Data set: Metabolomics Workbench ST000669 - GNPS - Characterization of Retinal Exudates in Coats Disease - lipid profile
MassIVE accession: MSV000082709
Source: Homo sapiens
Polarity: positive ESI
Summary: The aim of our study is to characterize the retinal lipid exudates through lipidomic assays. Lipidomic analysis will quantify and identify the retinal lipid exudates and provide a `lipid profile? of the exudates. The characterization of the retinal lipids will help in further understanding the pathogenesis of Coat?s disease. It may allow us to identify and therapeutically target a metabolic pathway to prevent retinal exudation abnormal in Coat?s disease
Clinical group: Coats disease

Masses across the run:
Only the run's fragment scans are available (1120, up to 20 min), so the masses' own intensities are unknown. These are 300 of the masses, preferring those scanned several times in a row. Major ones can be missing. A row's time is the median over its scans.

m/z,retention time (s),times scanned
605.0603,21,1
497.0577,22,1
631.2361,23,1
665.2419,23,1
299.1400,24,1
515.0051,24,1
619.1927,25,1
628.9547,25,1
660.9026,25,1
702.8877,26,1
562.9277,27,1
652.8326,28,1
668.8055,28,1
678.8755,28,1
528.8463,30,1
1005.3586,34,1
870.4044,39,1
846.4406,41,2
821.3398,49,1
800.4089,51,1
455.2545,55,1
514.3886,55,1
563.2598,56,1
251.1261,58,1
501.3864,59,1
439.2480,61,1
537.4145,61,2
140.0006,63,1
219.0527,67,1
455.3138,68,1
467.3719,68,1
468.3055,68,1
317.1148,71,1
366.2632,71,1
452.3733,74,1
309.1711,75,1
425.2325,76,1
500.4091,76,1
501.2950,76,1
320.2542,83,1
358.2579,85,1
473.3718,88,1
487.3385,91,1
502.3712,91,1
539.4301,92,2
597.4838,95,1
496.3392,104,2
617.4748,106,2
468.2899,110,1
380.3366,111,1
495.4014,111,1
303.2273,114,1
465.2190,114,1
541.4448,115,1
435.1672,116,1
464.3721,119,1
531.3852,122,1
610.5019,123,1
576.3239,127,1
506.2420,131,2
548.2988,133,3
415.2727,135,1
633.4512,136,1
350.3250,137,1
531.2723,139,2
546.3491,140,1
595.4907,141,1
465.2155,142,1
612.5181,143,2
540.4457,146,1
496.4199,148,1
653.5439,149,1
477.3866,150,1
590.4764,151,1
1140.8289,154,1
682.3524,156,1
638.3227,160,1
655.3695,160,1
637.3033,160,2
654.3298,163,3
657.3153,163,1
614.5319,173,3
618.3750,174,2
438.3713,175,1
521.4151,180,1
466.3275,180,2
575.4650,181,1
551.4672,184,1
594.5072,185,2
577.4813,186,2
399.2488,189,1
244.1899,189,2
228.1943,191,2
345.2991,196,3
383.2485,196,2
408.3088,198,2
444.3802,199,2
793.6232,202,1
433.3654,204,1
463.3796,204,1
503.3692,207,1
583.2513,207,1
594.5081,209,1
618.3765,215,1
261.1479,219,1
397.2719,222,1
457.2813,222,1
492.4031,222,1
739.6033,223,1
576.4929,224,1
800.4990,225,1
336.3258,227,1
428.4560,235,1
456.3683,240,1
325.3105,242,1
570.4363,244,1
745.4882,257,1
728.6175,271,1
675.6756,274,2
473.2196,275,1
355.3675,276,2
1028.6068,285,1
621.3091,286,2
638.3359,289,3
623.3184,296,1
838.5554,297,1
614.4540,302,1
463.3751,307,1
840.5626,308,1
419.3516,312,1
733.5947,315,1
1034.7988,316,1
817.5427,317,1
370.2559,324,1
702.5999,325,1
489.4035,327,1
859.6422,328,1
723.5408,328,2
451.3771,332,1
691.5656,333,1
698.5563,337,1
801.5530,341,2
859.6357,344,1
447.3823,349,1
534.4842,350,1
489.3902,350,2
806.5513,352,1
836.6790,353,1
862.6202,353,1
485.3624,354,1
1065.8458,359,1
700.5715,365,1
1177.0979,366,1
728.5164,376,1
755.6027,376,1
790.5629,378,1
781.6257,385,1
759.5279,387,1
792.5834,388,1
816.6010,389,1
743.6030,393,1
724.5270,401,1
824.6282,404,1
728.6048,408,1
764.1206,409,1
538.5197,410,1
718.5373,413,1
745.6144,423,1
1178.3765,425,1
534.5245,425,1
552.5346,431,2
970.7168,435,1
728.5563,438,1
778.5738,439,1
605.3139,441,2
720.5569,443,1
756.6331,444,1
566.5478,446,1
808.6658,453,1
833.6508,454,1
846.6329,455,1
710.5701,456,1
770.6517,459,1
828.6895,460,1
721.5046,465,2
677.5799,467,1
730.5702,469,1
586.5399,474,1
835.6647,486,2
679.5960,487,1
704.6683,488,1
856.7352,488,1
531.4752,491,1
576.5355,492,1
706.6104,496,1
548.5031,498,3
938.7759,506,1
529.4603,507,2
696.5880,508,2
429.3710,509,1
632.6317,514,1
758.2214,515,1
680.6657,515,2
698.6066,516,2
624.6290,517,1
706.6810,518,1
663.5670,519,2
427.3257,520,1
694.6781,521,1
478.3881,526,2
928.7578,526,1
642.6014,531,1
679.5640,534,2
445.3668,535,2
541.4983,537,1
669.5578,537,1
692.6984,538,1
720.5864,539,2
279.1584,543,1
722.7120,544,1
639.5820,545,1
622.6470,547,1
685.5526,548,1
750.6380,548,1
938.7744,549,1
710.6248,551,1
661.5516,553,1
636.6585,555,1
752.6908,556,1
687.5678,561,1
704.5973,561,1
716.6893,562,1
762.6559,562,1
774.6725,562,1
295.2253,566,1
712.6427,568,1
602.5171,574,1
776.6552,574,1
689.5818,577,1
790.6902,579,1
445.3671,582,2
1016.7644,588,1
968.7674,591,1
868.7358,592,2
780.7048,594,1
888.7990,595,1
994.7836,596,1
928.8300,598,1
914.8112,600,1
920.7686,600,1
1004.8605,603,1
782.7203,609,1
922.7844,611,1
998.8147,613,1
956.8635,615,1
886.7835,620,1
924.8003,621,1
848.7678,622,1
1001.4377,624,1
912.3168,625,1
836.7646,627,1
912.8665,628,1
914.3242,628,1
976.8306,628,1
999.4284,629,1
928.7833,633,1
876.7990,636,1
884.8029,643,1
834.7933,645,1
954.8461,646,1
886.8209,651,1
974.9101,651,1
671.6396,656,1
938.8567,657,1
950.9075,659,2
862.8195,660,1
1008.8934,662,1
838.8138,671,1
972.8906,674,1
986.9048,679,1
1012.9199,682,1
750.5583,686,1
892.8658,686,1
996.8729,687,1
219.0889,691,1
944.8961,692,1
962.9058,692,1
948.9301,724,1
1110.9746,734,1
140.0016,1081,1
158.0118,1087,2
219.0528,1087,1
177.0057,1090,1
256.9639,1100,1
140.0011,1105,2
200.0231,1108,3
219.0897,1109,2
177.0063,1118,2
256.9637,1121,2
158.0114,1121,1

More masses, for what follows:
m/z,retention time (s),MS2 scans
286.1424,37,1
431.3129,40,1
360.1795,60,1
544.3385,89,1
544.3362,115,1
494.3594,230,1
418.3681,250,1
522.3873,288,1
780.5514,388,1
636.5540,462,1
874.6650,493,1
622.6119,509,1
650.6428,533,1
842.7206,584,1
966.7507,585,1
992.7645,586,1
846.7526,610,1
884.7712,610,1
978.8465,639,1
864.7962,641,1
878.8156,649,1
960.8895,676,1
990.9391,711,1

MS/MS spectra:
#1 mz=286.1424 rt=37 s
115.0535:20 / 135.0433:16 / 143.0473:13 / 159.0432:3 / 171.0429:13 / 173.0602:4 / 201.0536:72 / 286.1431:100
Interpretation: Neutral formula C17H19NO3 ([M+H]+); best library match Piperine, SMILES O=C(C=CC=Cc1ccc2c(c1)OCO2)N1CCCCC1.
Peaks: 115.0535 C9H7+; 135.0433 C8H7O2+; 159.0432 C10H7O2+; 171.0429 C11H7O2+; 173.0602 C11H9O2+ (*C=CC=Cc1ccc2c(c1)OCO2); 201.0536 C12H9O3+ (*C(=O)C=CC=Cc1ccc2c(c1)OCO2); 286.1431 precursor

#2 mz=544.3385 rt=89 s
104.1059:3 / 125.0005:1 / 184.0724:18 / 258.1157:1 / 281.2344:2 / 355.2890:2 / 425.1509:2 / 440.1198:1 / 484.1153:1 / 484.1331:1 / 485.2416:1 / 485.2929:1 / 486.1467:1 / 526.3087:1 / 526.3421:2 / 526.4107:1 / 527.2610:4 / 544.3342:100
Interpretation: [M+H]+ of LPC 20:4, C28H50NO7P (rule-based lipid annotation).
Peaks: 104.1059 C5H14NO+; 125.0005 C2H6O4P+; 184.0724 C5H15NO4P+; 544.3342 precursor

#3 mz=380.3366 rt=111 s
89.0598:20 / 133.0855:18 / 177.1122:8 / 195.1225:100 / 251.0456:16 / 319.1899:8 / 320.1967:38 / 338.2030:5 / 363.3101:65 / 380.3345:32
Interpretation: [M+NH4]+ of C20H42O5; probably 3,6,9,12-Tetraoxatetracosan-1-ol, CCCCCCCCCCCCOCCOCCOCCOCCO or a near isomer. Likely class: Organooxygen compounds.
Peaks: 195.1225 C8H19O5+; 363.3101 C20H43O5+; 380.3345 precursor

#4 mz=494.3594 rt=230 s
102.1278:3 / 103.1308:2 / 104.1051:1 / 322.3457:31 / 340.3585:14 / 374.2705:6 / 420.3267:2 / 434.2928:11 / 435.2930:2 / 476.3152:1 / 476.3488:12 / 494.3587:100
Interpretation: Probably LPE O-20:1, C25H52NO6P, as [M+H]+.
Peaks: 102.1278 C6H16N+; 322.3457 C22H44N+; 340.3585 C22H46NO+; 476.3488 C25H51NO5P+; 494.3587 precursor

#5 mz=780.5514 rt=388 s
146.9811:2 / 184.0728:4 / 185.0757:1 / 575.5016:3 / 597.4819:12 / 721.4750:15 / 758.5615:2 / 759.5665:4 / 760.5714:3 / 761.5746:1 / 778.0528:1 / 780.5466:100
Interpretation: Probably PC 34:2, C42H80NO8P, as [M+Na]+. This ion alone may not settle the call.
Peaks: 146.9811 C2H5NaO4P+; 721.4750 C39H71NaO8P+; 780.5466 precursor

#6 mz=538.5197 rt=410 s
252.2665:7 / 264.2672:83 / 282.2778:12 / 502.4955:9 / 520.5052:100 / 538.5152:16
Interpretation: Fragments are those of a ceramide. Mass fits Cer 18:1;O2/16:0, C34H67NO3, as [M+H]+.
Peaks: 252.2665 C17H34N+; 264.2672 C18H34N+; 282.2778 C18H36NO+; 502.4955 C34H64NO+; 520.5052 C34H66NO2+; 538.5152 precursor

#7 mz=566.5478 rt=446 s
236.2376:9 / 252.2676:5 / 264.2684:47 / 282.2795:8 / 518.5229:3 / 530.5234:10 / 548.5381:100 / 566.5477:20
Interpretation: Lipid: Cer 18:1;O2/18:0 (C36H71NO3, [M+H]+).
Peaks: 236.2376 C16H30N+; 252.2676 C17H34N+; 264.2684 C18H34N+; 282.2795 C18H36NO+; 548.5381 C36H70NO2+; 566.5477 precursor

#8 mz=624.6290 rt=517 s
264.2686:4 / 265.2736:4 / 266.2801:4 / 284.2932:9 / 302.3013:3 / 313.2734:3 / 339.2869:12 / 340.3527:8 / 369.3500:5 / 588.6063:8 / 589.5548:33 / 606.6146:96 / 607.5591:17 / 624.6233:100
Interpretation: Tentatively the lipid Cer 40:0;O2 (C40H81NO3, [M+H]+).
Peaks: 264.2686 C18H34N+; 284.2932 C18H38NO+; 339.2869 C21H39O3+; 588.6063 C40H78NO+; 606.6146 C40H80NO2+; 624.6233 precursor

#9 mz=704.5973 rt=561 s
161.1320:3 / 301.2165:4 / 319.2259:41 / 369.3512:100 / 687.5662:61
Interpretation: Probably CE 20:5;O, C47H74O3, as [M+NH4]+.
Peaks: 301.2165 C20H29O2+; 319.2259 C20H31O3+; 369.3512 C27H45+; 687.5662 C47H75O3+

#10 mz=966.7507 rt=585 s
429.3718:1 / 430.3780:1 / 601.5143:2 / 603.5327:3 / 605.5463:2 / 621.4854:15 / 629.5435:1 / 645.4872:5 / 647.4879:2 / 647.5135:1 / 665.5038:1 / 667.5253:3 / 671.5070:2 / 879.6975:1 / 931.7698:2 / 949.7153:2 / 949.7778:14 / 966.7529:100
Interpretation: triacylglycerol; TG 60:13; C63H96O6; [M+NH4]+. Only the total of carbons and double bonds is known.
Peaks: 429.3718 C29H49O2+; 601.5143 C39H69O4+; 603.5327 C39H71O4+; 605.5463 C39H73O4+; 621.4854 C41H65O4+; 645.4872 C43H65O4+; 647.4879 C42H65NO4+•; 647.5135 C47H67O+; 667.5253 C43H71O5+; 671.5070 C45H67O4+; 966.7529 precursor

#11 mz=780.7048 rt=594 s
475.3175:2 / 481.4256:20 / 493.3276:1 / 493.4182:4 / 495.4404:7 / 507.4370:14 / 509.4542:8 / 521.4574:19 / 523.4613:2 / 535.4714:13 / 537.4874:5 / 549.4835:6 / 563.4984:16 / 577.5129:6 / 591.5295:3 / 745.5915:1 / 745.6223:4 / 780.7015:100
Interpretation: Level 3: TG 45:1 | C48H90O6 | [M+NH4]+.
Peaks: 481.4256 C30H57O4+; 495.4404 C31H59O4+; 507.4370 C32H59O4+; 509.4542 C32H61O4+; 521.4574 C33H61O4+; 535.4714 C34H63O4+; 537.4874 C34H65O4+; 549.4835 C35H65O4+; 780.7015 precursor

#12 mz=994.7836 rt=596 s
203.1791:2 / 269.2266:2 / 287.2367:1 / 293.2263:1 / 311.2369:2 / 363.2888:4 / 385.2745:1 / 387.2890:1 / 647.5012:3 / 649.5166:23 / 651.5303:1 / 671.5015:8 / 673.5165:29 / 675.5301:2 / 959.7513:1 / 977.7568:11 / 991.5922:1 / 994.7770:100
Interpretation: triacylglycerol; TG 62:13; C65H100O6; [M+NH4]+.
Peaks: 203.1791 C15H23+; 269.2266 C20H29+; 287.2367 C20H31O+; 311.2369 C22H31O+; 363.2888 C23H39O3+; 385.2745 C25H37O3+; 647.5012 C43H67O4+; 649.5166 C43H69O4+; 671.5015 C45H67O4+; 673.5165 C45H69O4+; 675.5301 C45H71O4+; 977.7568 C65H101O6+; 994.7770 precursor

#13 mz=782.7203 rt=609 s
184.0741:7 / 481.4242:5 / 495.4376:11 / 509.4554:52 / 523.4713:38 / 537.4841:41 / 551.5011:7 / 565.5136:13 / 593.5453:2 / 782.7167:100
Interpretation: Level 3: TG 45:0 | C48H92O6 | [M+NH4]+.
Peaks: 481.4242 C30H57O4+; 495.4376 C31H59O4+; 509.4554 C32H61O4+; 523.4713 C33H63O4+; 537.4841 C34H65O4+; 551.5011 C35H67O4+; 782.7167 precursor

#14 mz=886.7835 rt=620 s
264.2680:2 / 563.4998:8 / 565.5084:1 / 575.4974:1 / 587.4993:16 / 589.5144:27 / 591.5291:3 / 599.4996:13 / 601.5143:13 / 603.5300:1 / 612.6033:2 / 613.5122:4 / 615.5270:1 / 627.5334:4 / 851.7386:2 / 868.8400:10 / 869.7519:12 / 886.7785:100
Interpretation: Level 3: TG 53:4 | C56H100O6 | [M+NH4]+.
Peaks: 264.2680 C18H34N+; 563.4998 C36H67O4+; 587.4993 C38H67O4+; 589.5144 C38H69O4+; 599.4996 C39H67O4+; 601.5143 C39H69O4+; 627.5334 C41H71O4+; 869.7519 C56H101O6+; 886.7785 precursor

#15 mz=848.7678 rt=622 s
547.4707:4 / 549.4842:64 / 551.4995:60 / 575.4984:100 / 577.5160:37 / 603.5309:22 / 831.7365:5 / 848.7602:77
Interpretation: triacylglycerol; TG 50:2; C53H98O6; [M+NH4]+.
Peaks: 549.4842 C35H65O4+; 551.4995 C35H67O4+; 577.5160 C37H69O4+; 603.5309 C39H71O4+; 831.7365 C53H99O6+; 848.7602 precursor

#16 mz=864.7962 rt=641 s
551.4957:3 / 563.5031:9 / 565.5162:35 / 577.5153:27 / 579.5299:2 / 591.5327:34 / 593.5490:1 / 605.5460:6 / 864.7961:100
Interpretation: Lipid: TG 51:1 (C54H102O6, [M+NH4]+). Sum composition; the individual chains are not resolved.
Peaks: 563.5031 C36H67O4+; 565.5162 C36H69O4+; 577.5153 C37H69O4+; 579.5299 C37H71O4+; 591.5327 C38H71O4+; 605.5460 C39H73O4+; 864.7961 precursor

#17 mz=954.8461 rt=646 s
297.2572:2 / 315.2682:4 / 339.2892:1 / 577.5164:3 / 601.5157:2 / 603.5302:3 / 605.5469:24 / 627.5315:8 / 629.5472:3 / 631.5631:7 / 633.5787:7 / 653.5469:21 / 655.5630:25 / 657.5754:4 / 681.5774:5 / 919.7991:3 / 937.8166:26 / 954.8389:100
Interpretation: triacylglycerol; TG 58:5; C61H108O6; [M+NH4]+.
Peaks: 297.2572 C22H33+; 315.2682 C22H35O+; 339.2892 C21H39O3+; 577.5164 C37H69O4+; 601.5157 C39H69O4+; 603.5302 C39H71O4+; 605.5469 C39H73O4+; 627.5315 C41H71O4+; 629.5472 C41H73O4+; 631.5631 C41H75O4+; 633.5787 C41H77O4+; 653.5469 C43H73O4+; 655.5630 C43H75O4+; 681.5774 C45H77O4+; 937.8166 C61H109O6+; 954.8389 precursor

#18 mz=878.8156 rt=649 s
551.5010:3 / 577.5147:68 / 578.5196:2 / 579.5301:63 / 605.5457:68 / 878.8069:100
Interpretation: [M+NH4]+ of TG 52:1, C55H104O6 (rule-based lipid annotation).
Peaks: 551.5010 C35H67O4+; 577.5147 C37H69O4+; 579.5301 C37H71O4+; 605.5457 C39H73O4+; 878.8069 precursor

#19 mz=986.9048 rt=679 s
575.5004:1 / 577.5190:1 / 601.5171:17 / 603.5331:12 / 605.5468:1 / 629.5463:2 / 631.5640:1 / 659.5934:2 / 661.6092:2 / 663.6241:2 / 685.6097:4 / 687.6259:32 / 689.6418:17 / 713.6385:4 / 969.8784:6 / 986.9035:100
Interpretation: Lipid: TG 60:3 (C63H116O6, [M+NH4]+).
Peaks: 601.5171 C39H69O4+; 603.5331 C39H71O4+; 605.5468 C39H73O4+; 629.5463 C41H73O4+; 659.5934 C43H79O4+; 661.6092 C43H81O4+; 663.6241 C43H83O4+; 685.6097 C45H81O4+; 687.6259 C45H83O4+; 689.6418 C45H85O4+; 713.6385 C47H85O4+; 969.8784 C63H117O6+; 986.9035 precursor

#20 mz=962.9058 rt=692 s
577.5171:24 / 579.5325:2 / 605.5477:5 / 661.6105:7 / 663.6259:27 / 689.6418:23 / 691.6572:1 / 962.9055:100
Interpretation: triacylglycerol; TG 58:1; C61H116O6; [M+NH4]+.
Peaks: 577.5171 C37H69O4+; 579.5325 C37H71O4+; 605.5477 C39H73O4+; 661.6105 C43H81O4+; 663.6259 C43H83O4+; 689.6418 C45H85O4+; 962.9055 precursor

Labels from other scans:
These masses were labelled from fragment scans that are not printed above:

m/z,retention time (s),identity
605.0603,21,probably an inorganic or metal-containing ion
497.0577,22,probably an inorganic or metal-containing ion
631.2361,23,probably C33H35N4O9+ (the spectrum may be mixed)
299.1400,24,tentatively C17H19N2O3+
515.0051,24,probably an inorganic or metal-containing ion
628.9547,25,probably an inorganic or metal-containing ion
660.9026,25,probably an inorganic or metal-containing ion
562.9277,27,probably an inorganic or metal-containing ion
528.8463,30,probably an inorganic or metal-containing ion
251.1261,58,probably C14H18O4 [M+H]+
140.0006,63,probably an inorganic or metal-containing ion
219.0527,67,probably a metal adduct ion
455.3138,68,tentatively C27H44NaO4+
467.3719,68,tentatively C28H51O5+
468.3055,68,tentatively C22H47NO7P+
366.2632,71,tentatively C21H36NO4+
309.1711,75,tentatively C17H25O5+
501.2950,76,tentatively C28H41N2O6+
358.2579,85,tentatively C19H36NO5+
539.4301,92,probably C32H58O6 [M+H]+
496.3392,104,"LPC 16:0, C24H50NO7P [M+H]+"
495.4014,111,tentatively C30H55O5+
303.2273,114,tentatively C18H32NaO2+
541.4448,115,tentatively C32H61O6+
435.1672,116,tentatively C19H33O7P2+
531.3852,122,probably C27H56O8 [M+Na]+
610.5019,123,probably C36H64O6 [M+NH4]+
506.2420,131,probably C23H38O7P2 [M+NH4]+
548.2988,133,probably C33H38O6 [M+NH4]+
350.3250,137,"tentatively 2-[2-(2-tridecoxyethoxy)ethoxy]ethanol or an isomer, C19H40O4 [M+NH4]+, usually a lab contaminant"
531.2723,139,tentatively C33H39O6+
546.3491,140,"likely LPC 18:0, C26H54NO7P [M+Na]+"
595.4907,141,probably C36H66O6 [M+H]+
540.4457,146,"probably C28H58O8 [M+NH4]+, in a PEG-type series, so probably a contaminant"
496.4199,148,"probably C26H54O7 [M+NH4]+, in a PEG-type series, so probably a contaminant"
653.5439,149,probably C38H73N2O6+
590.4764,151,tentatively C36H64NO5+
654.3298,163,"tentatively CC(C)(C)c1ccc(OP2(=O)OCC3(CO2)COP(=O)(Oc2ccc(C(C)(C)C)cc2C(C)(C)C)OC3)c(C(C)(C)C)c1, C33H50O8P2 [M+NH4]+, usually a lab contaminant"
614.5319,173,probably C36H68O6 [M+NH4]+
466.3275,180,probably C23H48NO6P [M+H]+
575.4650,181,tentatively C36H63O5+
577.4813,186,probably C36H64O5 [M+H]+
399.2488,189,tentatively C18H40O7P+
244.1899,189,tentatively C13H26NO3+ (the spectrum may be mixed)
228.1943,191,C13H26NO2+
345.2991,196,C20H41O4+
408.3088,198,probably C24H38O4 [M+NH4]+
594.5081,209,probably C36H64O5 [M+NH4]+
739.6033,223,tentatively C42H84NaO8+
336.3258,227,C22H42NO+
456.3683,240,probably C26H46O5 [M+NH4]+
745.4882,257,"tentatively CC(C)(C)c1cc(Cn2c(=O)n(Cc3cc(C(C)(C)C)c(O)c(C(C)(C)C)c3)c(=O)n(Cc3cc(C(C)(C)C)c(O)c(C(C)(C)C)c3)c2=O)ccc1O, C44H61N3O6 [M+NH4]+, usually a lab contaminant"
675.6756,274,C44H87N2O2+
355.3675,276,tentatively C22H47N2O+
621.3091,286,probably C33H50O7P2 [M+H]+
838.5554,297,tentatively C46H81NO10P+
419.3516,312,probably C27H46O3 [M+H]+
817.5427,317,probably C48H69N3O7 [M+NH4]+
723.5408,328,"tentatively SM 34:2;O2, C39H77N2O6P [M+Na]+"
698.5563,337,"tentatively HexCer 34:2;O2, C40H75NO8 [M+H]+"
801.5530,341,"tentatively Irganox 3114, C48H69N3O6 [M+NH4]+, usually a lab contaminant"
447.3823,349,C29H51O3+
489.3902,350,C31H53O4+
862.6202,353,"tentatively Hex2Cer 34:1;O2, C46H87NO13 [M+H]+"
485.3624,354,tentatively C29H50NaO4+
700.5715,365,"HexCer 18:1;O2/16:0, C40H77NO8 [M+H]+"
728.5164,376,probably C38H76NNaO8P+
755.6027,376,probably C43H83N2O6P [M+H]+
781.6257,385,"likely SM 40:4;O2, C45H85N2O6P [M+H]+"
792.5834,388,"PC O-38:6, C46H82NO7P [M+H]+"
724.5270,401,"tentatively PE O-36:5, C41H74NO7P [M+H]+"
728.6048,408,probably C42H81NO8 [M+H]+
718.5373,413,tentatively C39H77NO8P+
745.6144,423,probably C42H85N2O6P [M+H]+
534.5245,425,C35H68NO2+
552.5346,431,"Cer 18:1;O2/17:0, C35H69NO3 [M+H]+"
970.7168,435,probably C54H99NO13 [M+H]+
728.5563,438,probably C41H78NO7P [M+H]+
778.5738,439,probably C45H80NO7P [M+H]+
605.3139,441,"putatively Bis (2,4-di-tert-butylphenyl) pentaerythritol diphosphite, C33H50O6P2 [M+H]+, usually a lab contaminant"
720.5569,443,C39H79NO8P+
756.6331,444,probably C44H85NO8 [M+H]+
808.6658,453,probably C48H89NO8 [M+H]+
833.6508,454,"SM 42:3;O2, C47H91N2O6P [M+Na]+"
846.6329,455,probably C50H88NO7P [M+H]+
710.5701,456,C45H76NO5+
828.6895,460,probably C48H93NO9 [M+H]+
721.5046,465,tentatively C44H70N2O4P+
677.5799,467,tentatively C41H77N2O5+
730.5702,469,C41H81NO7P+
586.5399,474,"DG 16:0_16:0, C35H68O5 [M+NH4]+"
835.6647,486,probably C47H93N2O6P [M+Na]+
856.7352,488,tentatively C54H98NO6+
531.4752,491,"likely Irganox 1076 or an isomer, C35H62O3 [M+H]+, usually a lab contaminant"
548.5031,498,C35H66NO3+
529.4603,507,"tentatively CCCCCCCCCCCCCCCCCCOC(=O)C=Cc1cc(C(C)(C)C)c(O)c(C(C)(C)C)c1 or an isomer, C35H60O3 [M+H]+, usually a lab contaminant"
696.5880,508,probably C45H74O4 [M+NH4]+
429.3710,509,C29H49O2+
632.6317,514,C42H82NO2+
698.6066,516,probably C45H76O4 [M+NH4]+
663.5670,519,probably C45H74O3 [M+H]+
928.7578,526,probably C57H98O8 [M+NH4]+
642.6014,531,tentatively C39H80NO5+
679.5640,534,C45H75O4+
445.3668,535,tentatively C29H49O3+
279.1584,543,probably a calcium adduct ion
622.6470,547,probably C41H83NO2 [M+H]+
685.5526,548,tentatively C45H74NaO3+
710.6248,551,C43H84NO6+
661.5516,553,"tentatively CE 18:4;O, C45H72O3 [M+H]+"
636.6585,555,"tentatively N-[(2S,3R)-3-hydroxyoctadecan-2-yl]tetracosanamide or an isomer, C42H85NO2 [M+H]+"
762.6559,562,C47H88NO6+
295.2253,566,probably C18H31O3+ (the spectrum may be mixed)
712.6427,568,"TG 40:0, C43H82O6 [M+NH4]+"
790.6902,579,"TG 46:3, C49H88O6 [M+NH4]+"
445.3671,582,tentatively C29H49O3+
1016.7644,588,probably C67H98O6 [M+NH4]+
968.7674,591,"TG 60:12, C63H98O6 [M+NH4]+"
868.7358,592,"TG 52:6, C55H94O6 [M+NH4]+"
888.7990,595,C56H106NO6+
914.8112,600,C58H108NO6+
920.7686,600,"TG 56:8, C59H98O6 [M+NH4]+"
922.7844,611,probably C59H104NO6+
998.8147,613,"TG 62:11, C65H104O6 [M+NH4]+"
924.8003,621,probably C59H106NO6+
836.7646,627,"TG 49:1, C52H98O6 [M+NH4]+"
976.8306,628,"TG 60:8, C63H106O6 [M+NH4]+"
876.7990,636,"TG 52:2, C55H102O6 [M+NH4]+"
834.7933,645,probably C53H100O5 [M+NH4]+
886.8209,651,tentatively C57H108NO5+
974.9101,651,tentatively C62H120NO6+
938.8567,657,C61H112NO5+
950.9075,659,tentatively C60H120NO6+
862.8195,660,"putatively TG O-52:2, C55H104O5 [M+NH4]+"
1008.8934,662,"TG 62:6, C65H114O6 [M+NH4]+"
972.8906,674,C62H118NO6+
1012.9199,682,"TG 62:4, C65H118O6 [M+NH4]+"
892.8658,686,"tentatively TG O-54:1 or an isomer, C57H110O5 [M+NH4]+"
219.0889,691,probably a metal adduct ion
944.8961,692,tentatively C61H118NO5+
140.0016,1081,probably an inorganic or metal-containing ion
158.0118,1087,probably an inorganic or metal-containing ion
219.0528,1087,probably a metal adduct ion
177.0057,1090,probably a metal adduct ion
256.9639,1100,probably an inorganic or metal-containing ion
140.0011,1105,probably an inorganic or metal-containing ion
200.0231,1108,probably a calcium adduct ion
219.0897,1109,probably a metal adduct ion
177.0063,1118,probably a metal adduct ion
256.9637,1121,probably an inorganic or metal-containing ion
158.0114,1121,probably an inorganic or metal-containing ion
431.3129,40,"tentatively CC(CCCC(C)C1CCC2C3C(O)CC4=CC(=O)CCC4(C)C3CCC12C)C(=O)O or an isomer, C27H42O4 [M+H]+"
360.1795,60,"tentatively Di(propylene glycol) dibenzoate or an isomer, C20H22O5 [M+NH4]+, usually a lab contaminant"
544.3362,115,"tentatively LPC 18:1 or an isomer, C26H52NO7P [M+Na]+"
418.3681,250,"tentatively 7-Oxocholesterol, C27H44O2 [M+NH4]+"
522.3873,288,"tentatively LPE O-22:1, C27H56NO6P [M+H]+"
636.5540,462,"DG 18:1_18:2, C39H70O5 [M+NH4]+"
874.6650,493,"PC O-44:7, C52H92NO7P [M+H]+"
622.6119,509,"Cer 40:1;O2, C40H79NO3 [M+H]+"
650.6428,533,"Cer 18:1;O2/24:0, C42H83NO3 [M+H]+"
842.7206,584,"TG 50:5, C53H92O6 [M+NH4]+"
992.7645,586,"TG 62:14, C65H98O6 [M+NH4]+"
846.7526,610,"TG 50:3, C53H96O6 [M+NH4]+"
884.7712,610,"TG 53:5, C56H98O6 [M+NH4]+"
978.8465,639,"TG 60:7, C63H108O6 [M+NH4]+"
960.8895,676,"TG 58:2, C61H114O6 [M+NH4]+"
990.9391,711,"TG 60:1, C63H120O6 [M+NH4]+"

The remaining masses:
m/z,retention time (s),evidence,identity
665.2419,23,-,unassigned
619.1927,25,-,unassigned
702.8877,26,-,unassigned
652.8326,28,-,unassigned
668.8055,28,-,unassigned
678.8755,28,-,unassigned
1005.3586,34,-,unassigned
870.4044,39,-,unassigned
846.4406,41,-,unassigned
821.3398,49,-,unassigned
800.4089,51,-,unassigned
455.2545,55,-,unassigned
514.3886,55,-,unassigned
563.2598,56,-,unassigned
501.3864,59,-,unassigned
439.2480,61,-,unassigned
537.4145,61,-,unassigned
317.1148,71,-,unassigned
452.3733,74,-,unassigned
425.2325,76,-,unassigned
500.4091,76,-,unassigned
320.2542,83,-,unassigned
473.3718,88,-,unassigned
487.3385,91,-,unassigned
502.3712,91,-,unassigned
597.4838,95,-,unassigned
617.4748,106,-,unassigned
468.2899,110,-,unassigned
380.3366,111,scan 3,"likely 3,6,9,12-Tetraoxatetracosan-1-ol or an isomer, C20H42O5 [M+NH4]+, usually a lab contaminant"
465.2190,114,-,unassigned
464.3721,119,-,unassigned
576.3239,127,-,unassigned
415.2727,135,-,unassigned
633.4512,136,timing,probably [M+K]+ of the molecule that gives 595.4907 (C36H66O6)
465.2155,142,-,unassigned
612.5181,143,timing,probably [M+NH4]+ of the molecule that gives 595.4907 (C36H66O6)
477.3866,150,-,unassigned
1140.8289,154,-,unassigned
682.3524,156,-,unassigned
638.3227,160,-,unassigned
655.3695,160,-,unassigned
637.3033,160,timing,"probably [M+H]+ of the molecule that gives 654.3298 (C33H50O8P2), usually a lab contaminant"
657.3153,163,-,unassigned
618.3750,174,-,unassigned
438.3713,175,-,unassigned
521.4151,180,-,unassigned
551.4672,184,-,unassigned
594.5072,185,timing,probably [M+NH4]+ of the molecule that gives 577.4813 (C36H64O5)
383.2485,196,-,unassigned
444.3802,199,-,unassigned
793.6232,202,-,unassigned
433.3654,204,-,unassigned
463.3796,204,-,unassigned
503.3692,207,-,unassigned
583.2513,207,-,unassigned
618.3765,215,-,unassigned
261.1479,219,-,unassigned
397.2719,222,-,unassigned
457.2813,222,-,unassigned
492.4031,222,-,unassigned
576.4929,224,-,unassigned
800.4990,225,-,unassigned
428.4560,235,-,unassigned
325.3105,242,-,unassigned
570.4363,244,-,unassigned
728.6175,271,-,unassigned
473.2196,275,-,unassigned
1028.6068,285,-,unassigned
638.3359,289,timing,probably [M+NH4]+ of the molecule that gives 621.3091 (C33H50O7P2)
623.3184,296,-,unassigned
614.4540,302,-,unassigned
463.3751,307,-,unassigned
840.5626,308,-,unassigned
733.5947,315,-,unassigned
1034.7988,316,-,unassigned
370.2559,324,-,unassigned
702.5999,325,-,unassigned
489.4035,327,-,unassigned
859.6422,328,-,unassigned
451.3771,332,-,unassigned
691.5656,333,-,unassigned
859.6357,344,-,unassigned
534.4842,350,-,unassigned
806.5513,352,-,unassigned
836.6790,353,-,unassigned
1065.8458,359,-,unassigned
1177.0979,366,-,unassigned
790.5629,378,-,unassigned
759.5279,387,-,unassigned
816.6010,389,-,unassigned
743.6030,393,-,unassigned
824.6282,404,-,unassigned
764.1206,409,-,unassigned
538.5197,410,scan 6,"Cer 18:1;O2/16:0, C34H67NO3 [M+H]+"
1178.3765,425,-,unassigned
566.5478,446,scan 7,"Cer 18:1;O2/18:0, C36H71NO3 [M+H]+"
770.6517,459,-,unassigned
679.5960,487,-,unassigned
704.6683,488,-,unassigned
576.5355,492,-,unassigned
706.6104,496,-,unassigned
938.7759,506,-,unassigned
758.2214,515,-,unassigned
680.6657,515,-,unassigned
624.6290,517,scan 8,"tentatively Cer 40:0;O2, C40H81NO3 [M+H]+"
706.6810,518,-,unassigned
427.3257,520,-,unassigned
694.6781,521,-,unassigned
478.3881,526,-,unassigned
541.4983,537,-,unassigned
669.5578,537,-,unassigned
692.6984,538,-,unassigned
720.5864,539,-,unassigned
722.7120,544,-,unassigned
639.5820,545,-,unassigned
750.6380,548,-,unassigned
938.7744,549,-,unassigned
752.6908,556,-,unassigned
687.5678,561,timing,probably [M+H]+ of the molecule that gives 704.5973 (likely CE 20:5;O)
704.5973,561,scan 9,"likely CE 20:5;O, C47H74O3 [M+NH4]+"
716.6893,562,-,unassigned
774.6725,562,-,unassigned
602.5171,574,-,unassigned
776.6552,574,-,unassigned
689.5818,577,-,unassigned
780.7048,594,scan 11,"TG 45:1, C48H90O6 [M+NH4]+"
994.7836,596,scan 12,"TG 62:13, C65H100O6 [M+NH4]+"
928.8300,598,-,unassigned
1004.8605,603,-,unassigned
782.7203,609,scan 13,"TG 45:0, C48H92O6 [M+NH4]+"
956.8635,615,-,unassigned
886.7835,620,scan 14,"TG 53:4, C56H100O6 [M+NH4]+"
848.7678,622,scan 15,"TG 50:2, C53H98O6 [M+NH4]+"
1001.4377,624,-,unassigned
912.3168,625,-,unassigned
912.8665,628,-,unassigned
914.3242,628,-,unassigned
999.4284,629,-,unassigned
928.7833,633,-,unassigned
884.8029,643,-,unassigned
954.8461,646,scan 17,"TG 58:5, C61H108O6 [M+NH4]+"
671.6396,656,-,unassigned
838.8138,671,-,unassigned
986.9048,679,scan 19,"TG 60:3, C63H116O6 [M+NH4]+"
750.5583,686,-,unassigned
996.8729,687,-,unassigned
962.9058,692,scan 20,"TG 58:1, C61H116O6 [M+NH4]+"
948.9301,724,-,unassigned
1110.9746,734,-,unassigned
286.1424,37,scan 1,"putatively Piperine, C17H19NO3 [M+H]+"
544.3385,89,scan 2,"LPC 20:4, C28H50NO7P [M+H]+"
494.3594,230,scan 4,"likely LPE O-20:1, C25H52NO6P [M+H]+"
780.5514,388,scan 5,"likely PC 34:2, C42H80NO8P [M+Na]+"
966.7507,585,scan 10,"TG 60:13, C63H96O6 [M+NH4]+"
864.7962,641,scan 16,"TG 51:1, C54H102O6 [M+NH4]+"
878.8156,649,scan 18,"TG 52:1, C55H104O6 [M+NH4]+"

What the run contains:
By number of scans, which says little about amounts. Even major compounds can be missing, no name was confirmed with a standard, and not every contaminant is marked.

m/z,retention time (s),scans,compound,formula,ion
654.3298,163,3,"tentatively CC(C)(C)c1ccc(OP2(=O)OCC3(CO2)COP(=O)(Oc2ccc(C(C)(C)C)cc2C(C)(C)C)OC3)c(C(C)(C)C)c1, usually a lab contaminant",C33H50O8P2,[M+NH4]+
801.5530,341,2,"tentatively Irganox 3114, usually a lab contaminant",C48H69N3O6,[M+NH4]+
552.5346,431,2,Cer 18:1;O2/17:0,C35H69NO3,[M+H]+
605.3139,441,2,"putatively Bis (2,4-di-tert-butylphenyl) pentaerythritol diphosphite, usually a lab contaminant",C33H50O6P2,[M+H]+
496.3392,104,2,LPC 16:0,C24H50NO7P,[M+H]+
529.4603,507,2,"tentatively CCCCCCCCCCCCCCCCCCOC(=O)C=Cc1cc(C(C)(C)C)c(O)c(C(C)(C)C)c1 or an isomer, usually a lab contaminant",C35H60O3,[M+H]+
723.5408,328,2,tentatively SM 34:2;O2,C39H77N2O6P,[M+Na]+
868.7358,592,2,TG 52:6,C55H94O6,[M+NH4]+
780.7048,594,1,TG 45:1,C48H90O6,[M+NH4]+
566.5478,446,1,Cer 18:1;O2/18:0,C36H71NO3,[M+H]+
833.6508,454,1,SM 42:3;O2,C47H91N2O6P,[M+Na]+
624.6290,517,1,tentatively Cer 40:0;O2,C40H81NO3,[M+H]+
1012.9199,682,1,TG 62:4,C65H118O6,[M+NH4]+
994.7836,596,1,TG 62:13,C65H100O6,[M+NH4]+
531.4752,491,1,"likely Irganox 1076 or an isomer, usually a lab contaminant",C35H62O3,[M+H]+
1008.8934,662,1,TG 62:6,C65H114O6,[M+NH4]+
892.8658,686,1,tentatively TG O-54:1 or an isomer,C57H110O5,[M+NH4]+
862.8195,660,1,putatively TG O-52:2,C55H104O5,[M+NH4]+
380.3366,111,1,"likely 3,6,9,12-Tetraoxatetracosan-1-ol or an isomer, usually a lab contaminant",C20H42O5,[M+NH4]+
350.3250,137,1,"tentatively 2-[2-(2-tridecoxyethoxy)ethoxy]ethanol or an isomer, usually a lab contaminant",C19H40O4,[M+NH4]+
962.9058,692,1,TG 58:1,C61H116O6,[M+NH4]+
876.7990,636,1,TG 52:2,C55H102O6,[M+NH4]+
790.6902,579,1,TG 46:3,C49H88O6,[M+NH4]+
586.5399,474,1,DG 16:0_16:0,C35H68O5,[M+NH4]+
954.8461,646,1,TG 58:5,C61H108O6,[M+NH4]+
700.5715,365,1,HexCer 18:1;O2/16:0,C40H77NO8,[M+H]+
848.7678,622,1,TG 50:2,C53H98O6,[M+NH4]+
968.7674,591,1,TG 60:12,C63H98O6,[M+NH4]+
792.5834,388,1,PC O-38:6,C46H82NO7P,[M+H]+
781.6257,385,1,likely SM 40:4;O2,C45H85N2O6P,[M+H]+
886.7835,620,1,TG 53:4,C56H100O6,[M+NH4]+
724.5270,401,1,tentatively PE O-36:5,C41H74NO7P,[M+H]+
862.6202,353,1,tentatively Hex2Cer 34:1;O2,C46H87NO13,[M+H]+
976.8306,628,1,TG 60:8,C63H106O6,[M+NH4]+
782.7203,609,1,TG 45:0,C48H92O6,[M+NH4]+
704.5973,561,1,likely CE 20:5;O,C47H74O3,[M+NH4]+
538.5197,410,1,Cer 18:1;O2/16:0,C34H67NO3,[M+H]+
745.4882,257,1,"tentatively CC(C)(C)c1cc(Cn2c(=O)n(Cc3cc(C(C)(C)C)c(O)c(C(C)(C)C)c3)c(=O)n(Cc3cc(C(C)(C)C)c(O)c(C(C)(C)C)c3)c2=O)ccc1O, usually a lab contaminant",C44H61N3O6,[M+NH4]+
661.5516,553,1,tentatively CE 18:4;O,C45H72O3,[M+H]+
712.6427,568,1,TG 40:0,C43H82O6,[M+NH4]+
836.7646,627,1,TG 49:1,C52H98O6,[M+NH4]+
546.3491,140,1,likely LPC 18:0,C26H54NO7P,[M+Na]+
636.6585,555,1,"tentatively N-[(2S,3R)-3-hydroxyoctadecan-2-yl]tetracosanamide or an isomer",C42H85NO2,[M+H]+
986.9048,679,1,TG 60:3,C63H116O6,[M+NH4]+
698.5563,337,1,tentatively HexCer 34:2;O2,C40H75NO8,[M+H]+
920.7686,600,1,TG 56:8,C59H98O6,[M+NH4]+
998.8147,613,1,TG 62:11,C65H104O6,[M+NH4]+
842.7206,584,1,TG 50:5,C53H92O6,[M+NH4]+
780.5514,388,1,likely PC 34:2,C42H80NO8P,[M+Na]+
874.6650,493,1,PC O-44:7,C52H92NO7P,[M+H]+
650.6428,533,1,Cer 18:1;O2/24:0,C42H83NO3,[M+H]+
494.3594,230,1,likely LPE O-20:1,C25H52NO6P,[M+H]+
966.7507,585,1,TG 60:13,C63H96O6,[M+NH4]+
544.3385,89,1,LPC 20:4,C28H50NO7P,[M+H]+
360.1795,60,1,"tentatively Di(propylene glycol) dibenzoate or an isomer, usually a lab contaminant",C20H22O5,[M+NH4]+
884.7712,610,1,TG 53:5,C56H98O6,[M+NH4]+
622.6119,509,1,Cer 40:1;O2,C40H79NO3,[M+H]+
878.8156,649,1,TG 52:1,C55H104O6,[M+NH4]+
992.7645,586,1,TG 62:14,C65H98O6,[M+NH4]+
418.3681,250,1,tentatively 7-Oxocholesterol,C27H44O2,[M+NH4]+
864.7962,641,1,TG 51:1,C54H102O6,[M+NH4]+
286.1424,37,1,putatively Piperine,C17H19NO3,[M+H]+
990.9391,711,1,TG 60:1,C63H120O6,[M+NH4]+
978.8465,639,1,TG 60:7,C63H108O6,[M+NH4]+
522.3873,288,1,tentatively LPE O-22:1,C27H56NO6P,[M+H]+
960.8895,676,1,TG 58:2,C61H114O6,[M+NH4]+
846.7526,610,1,TG 50:3,C53H96O6,[M+NH4]+
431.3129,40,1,tentatively CC(CCCC(C)C1CCC2C3C(O)CC4=CC(=O)CCC4(C)C3CCC12C)C(=O)O or an isomer,C27H42O4,[M+H]+
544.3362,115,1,tentatively LPC 18:1 or an isomer,C26H52NO7P,[M+Na]+
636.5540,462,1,DG 18:1_18:2,C39H70O5,[M+NH4]+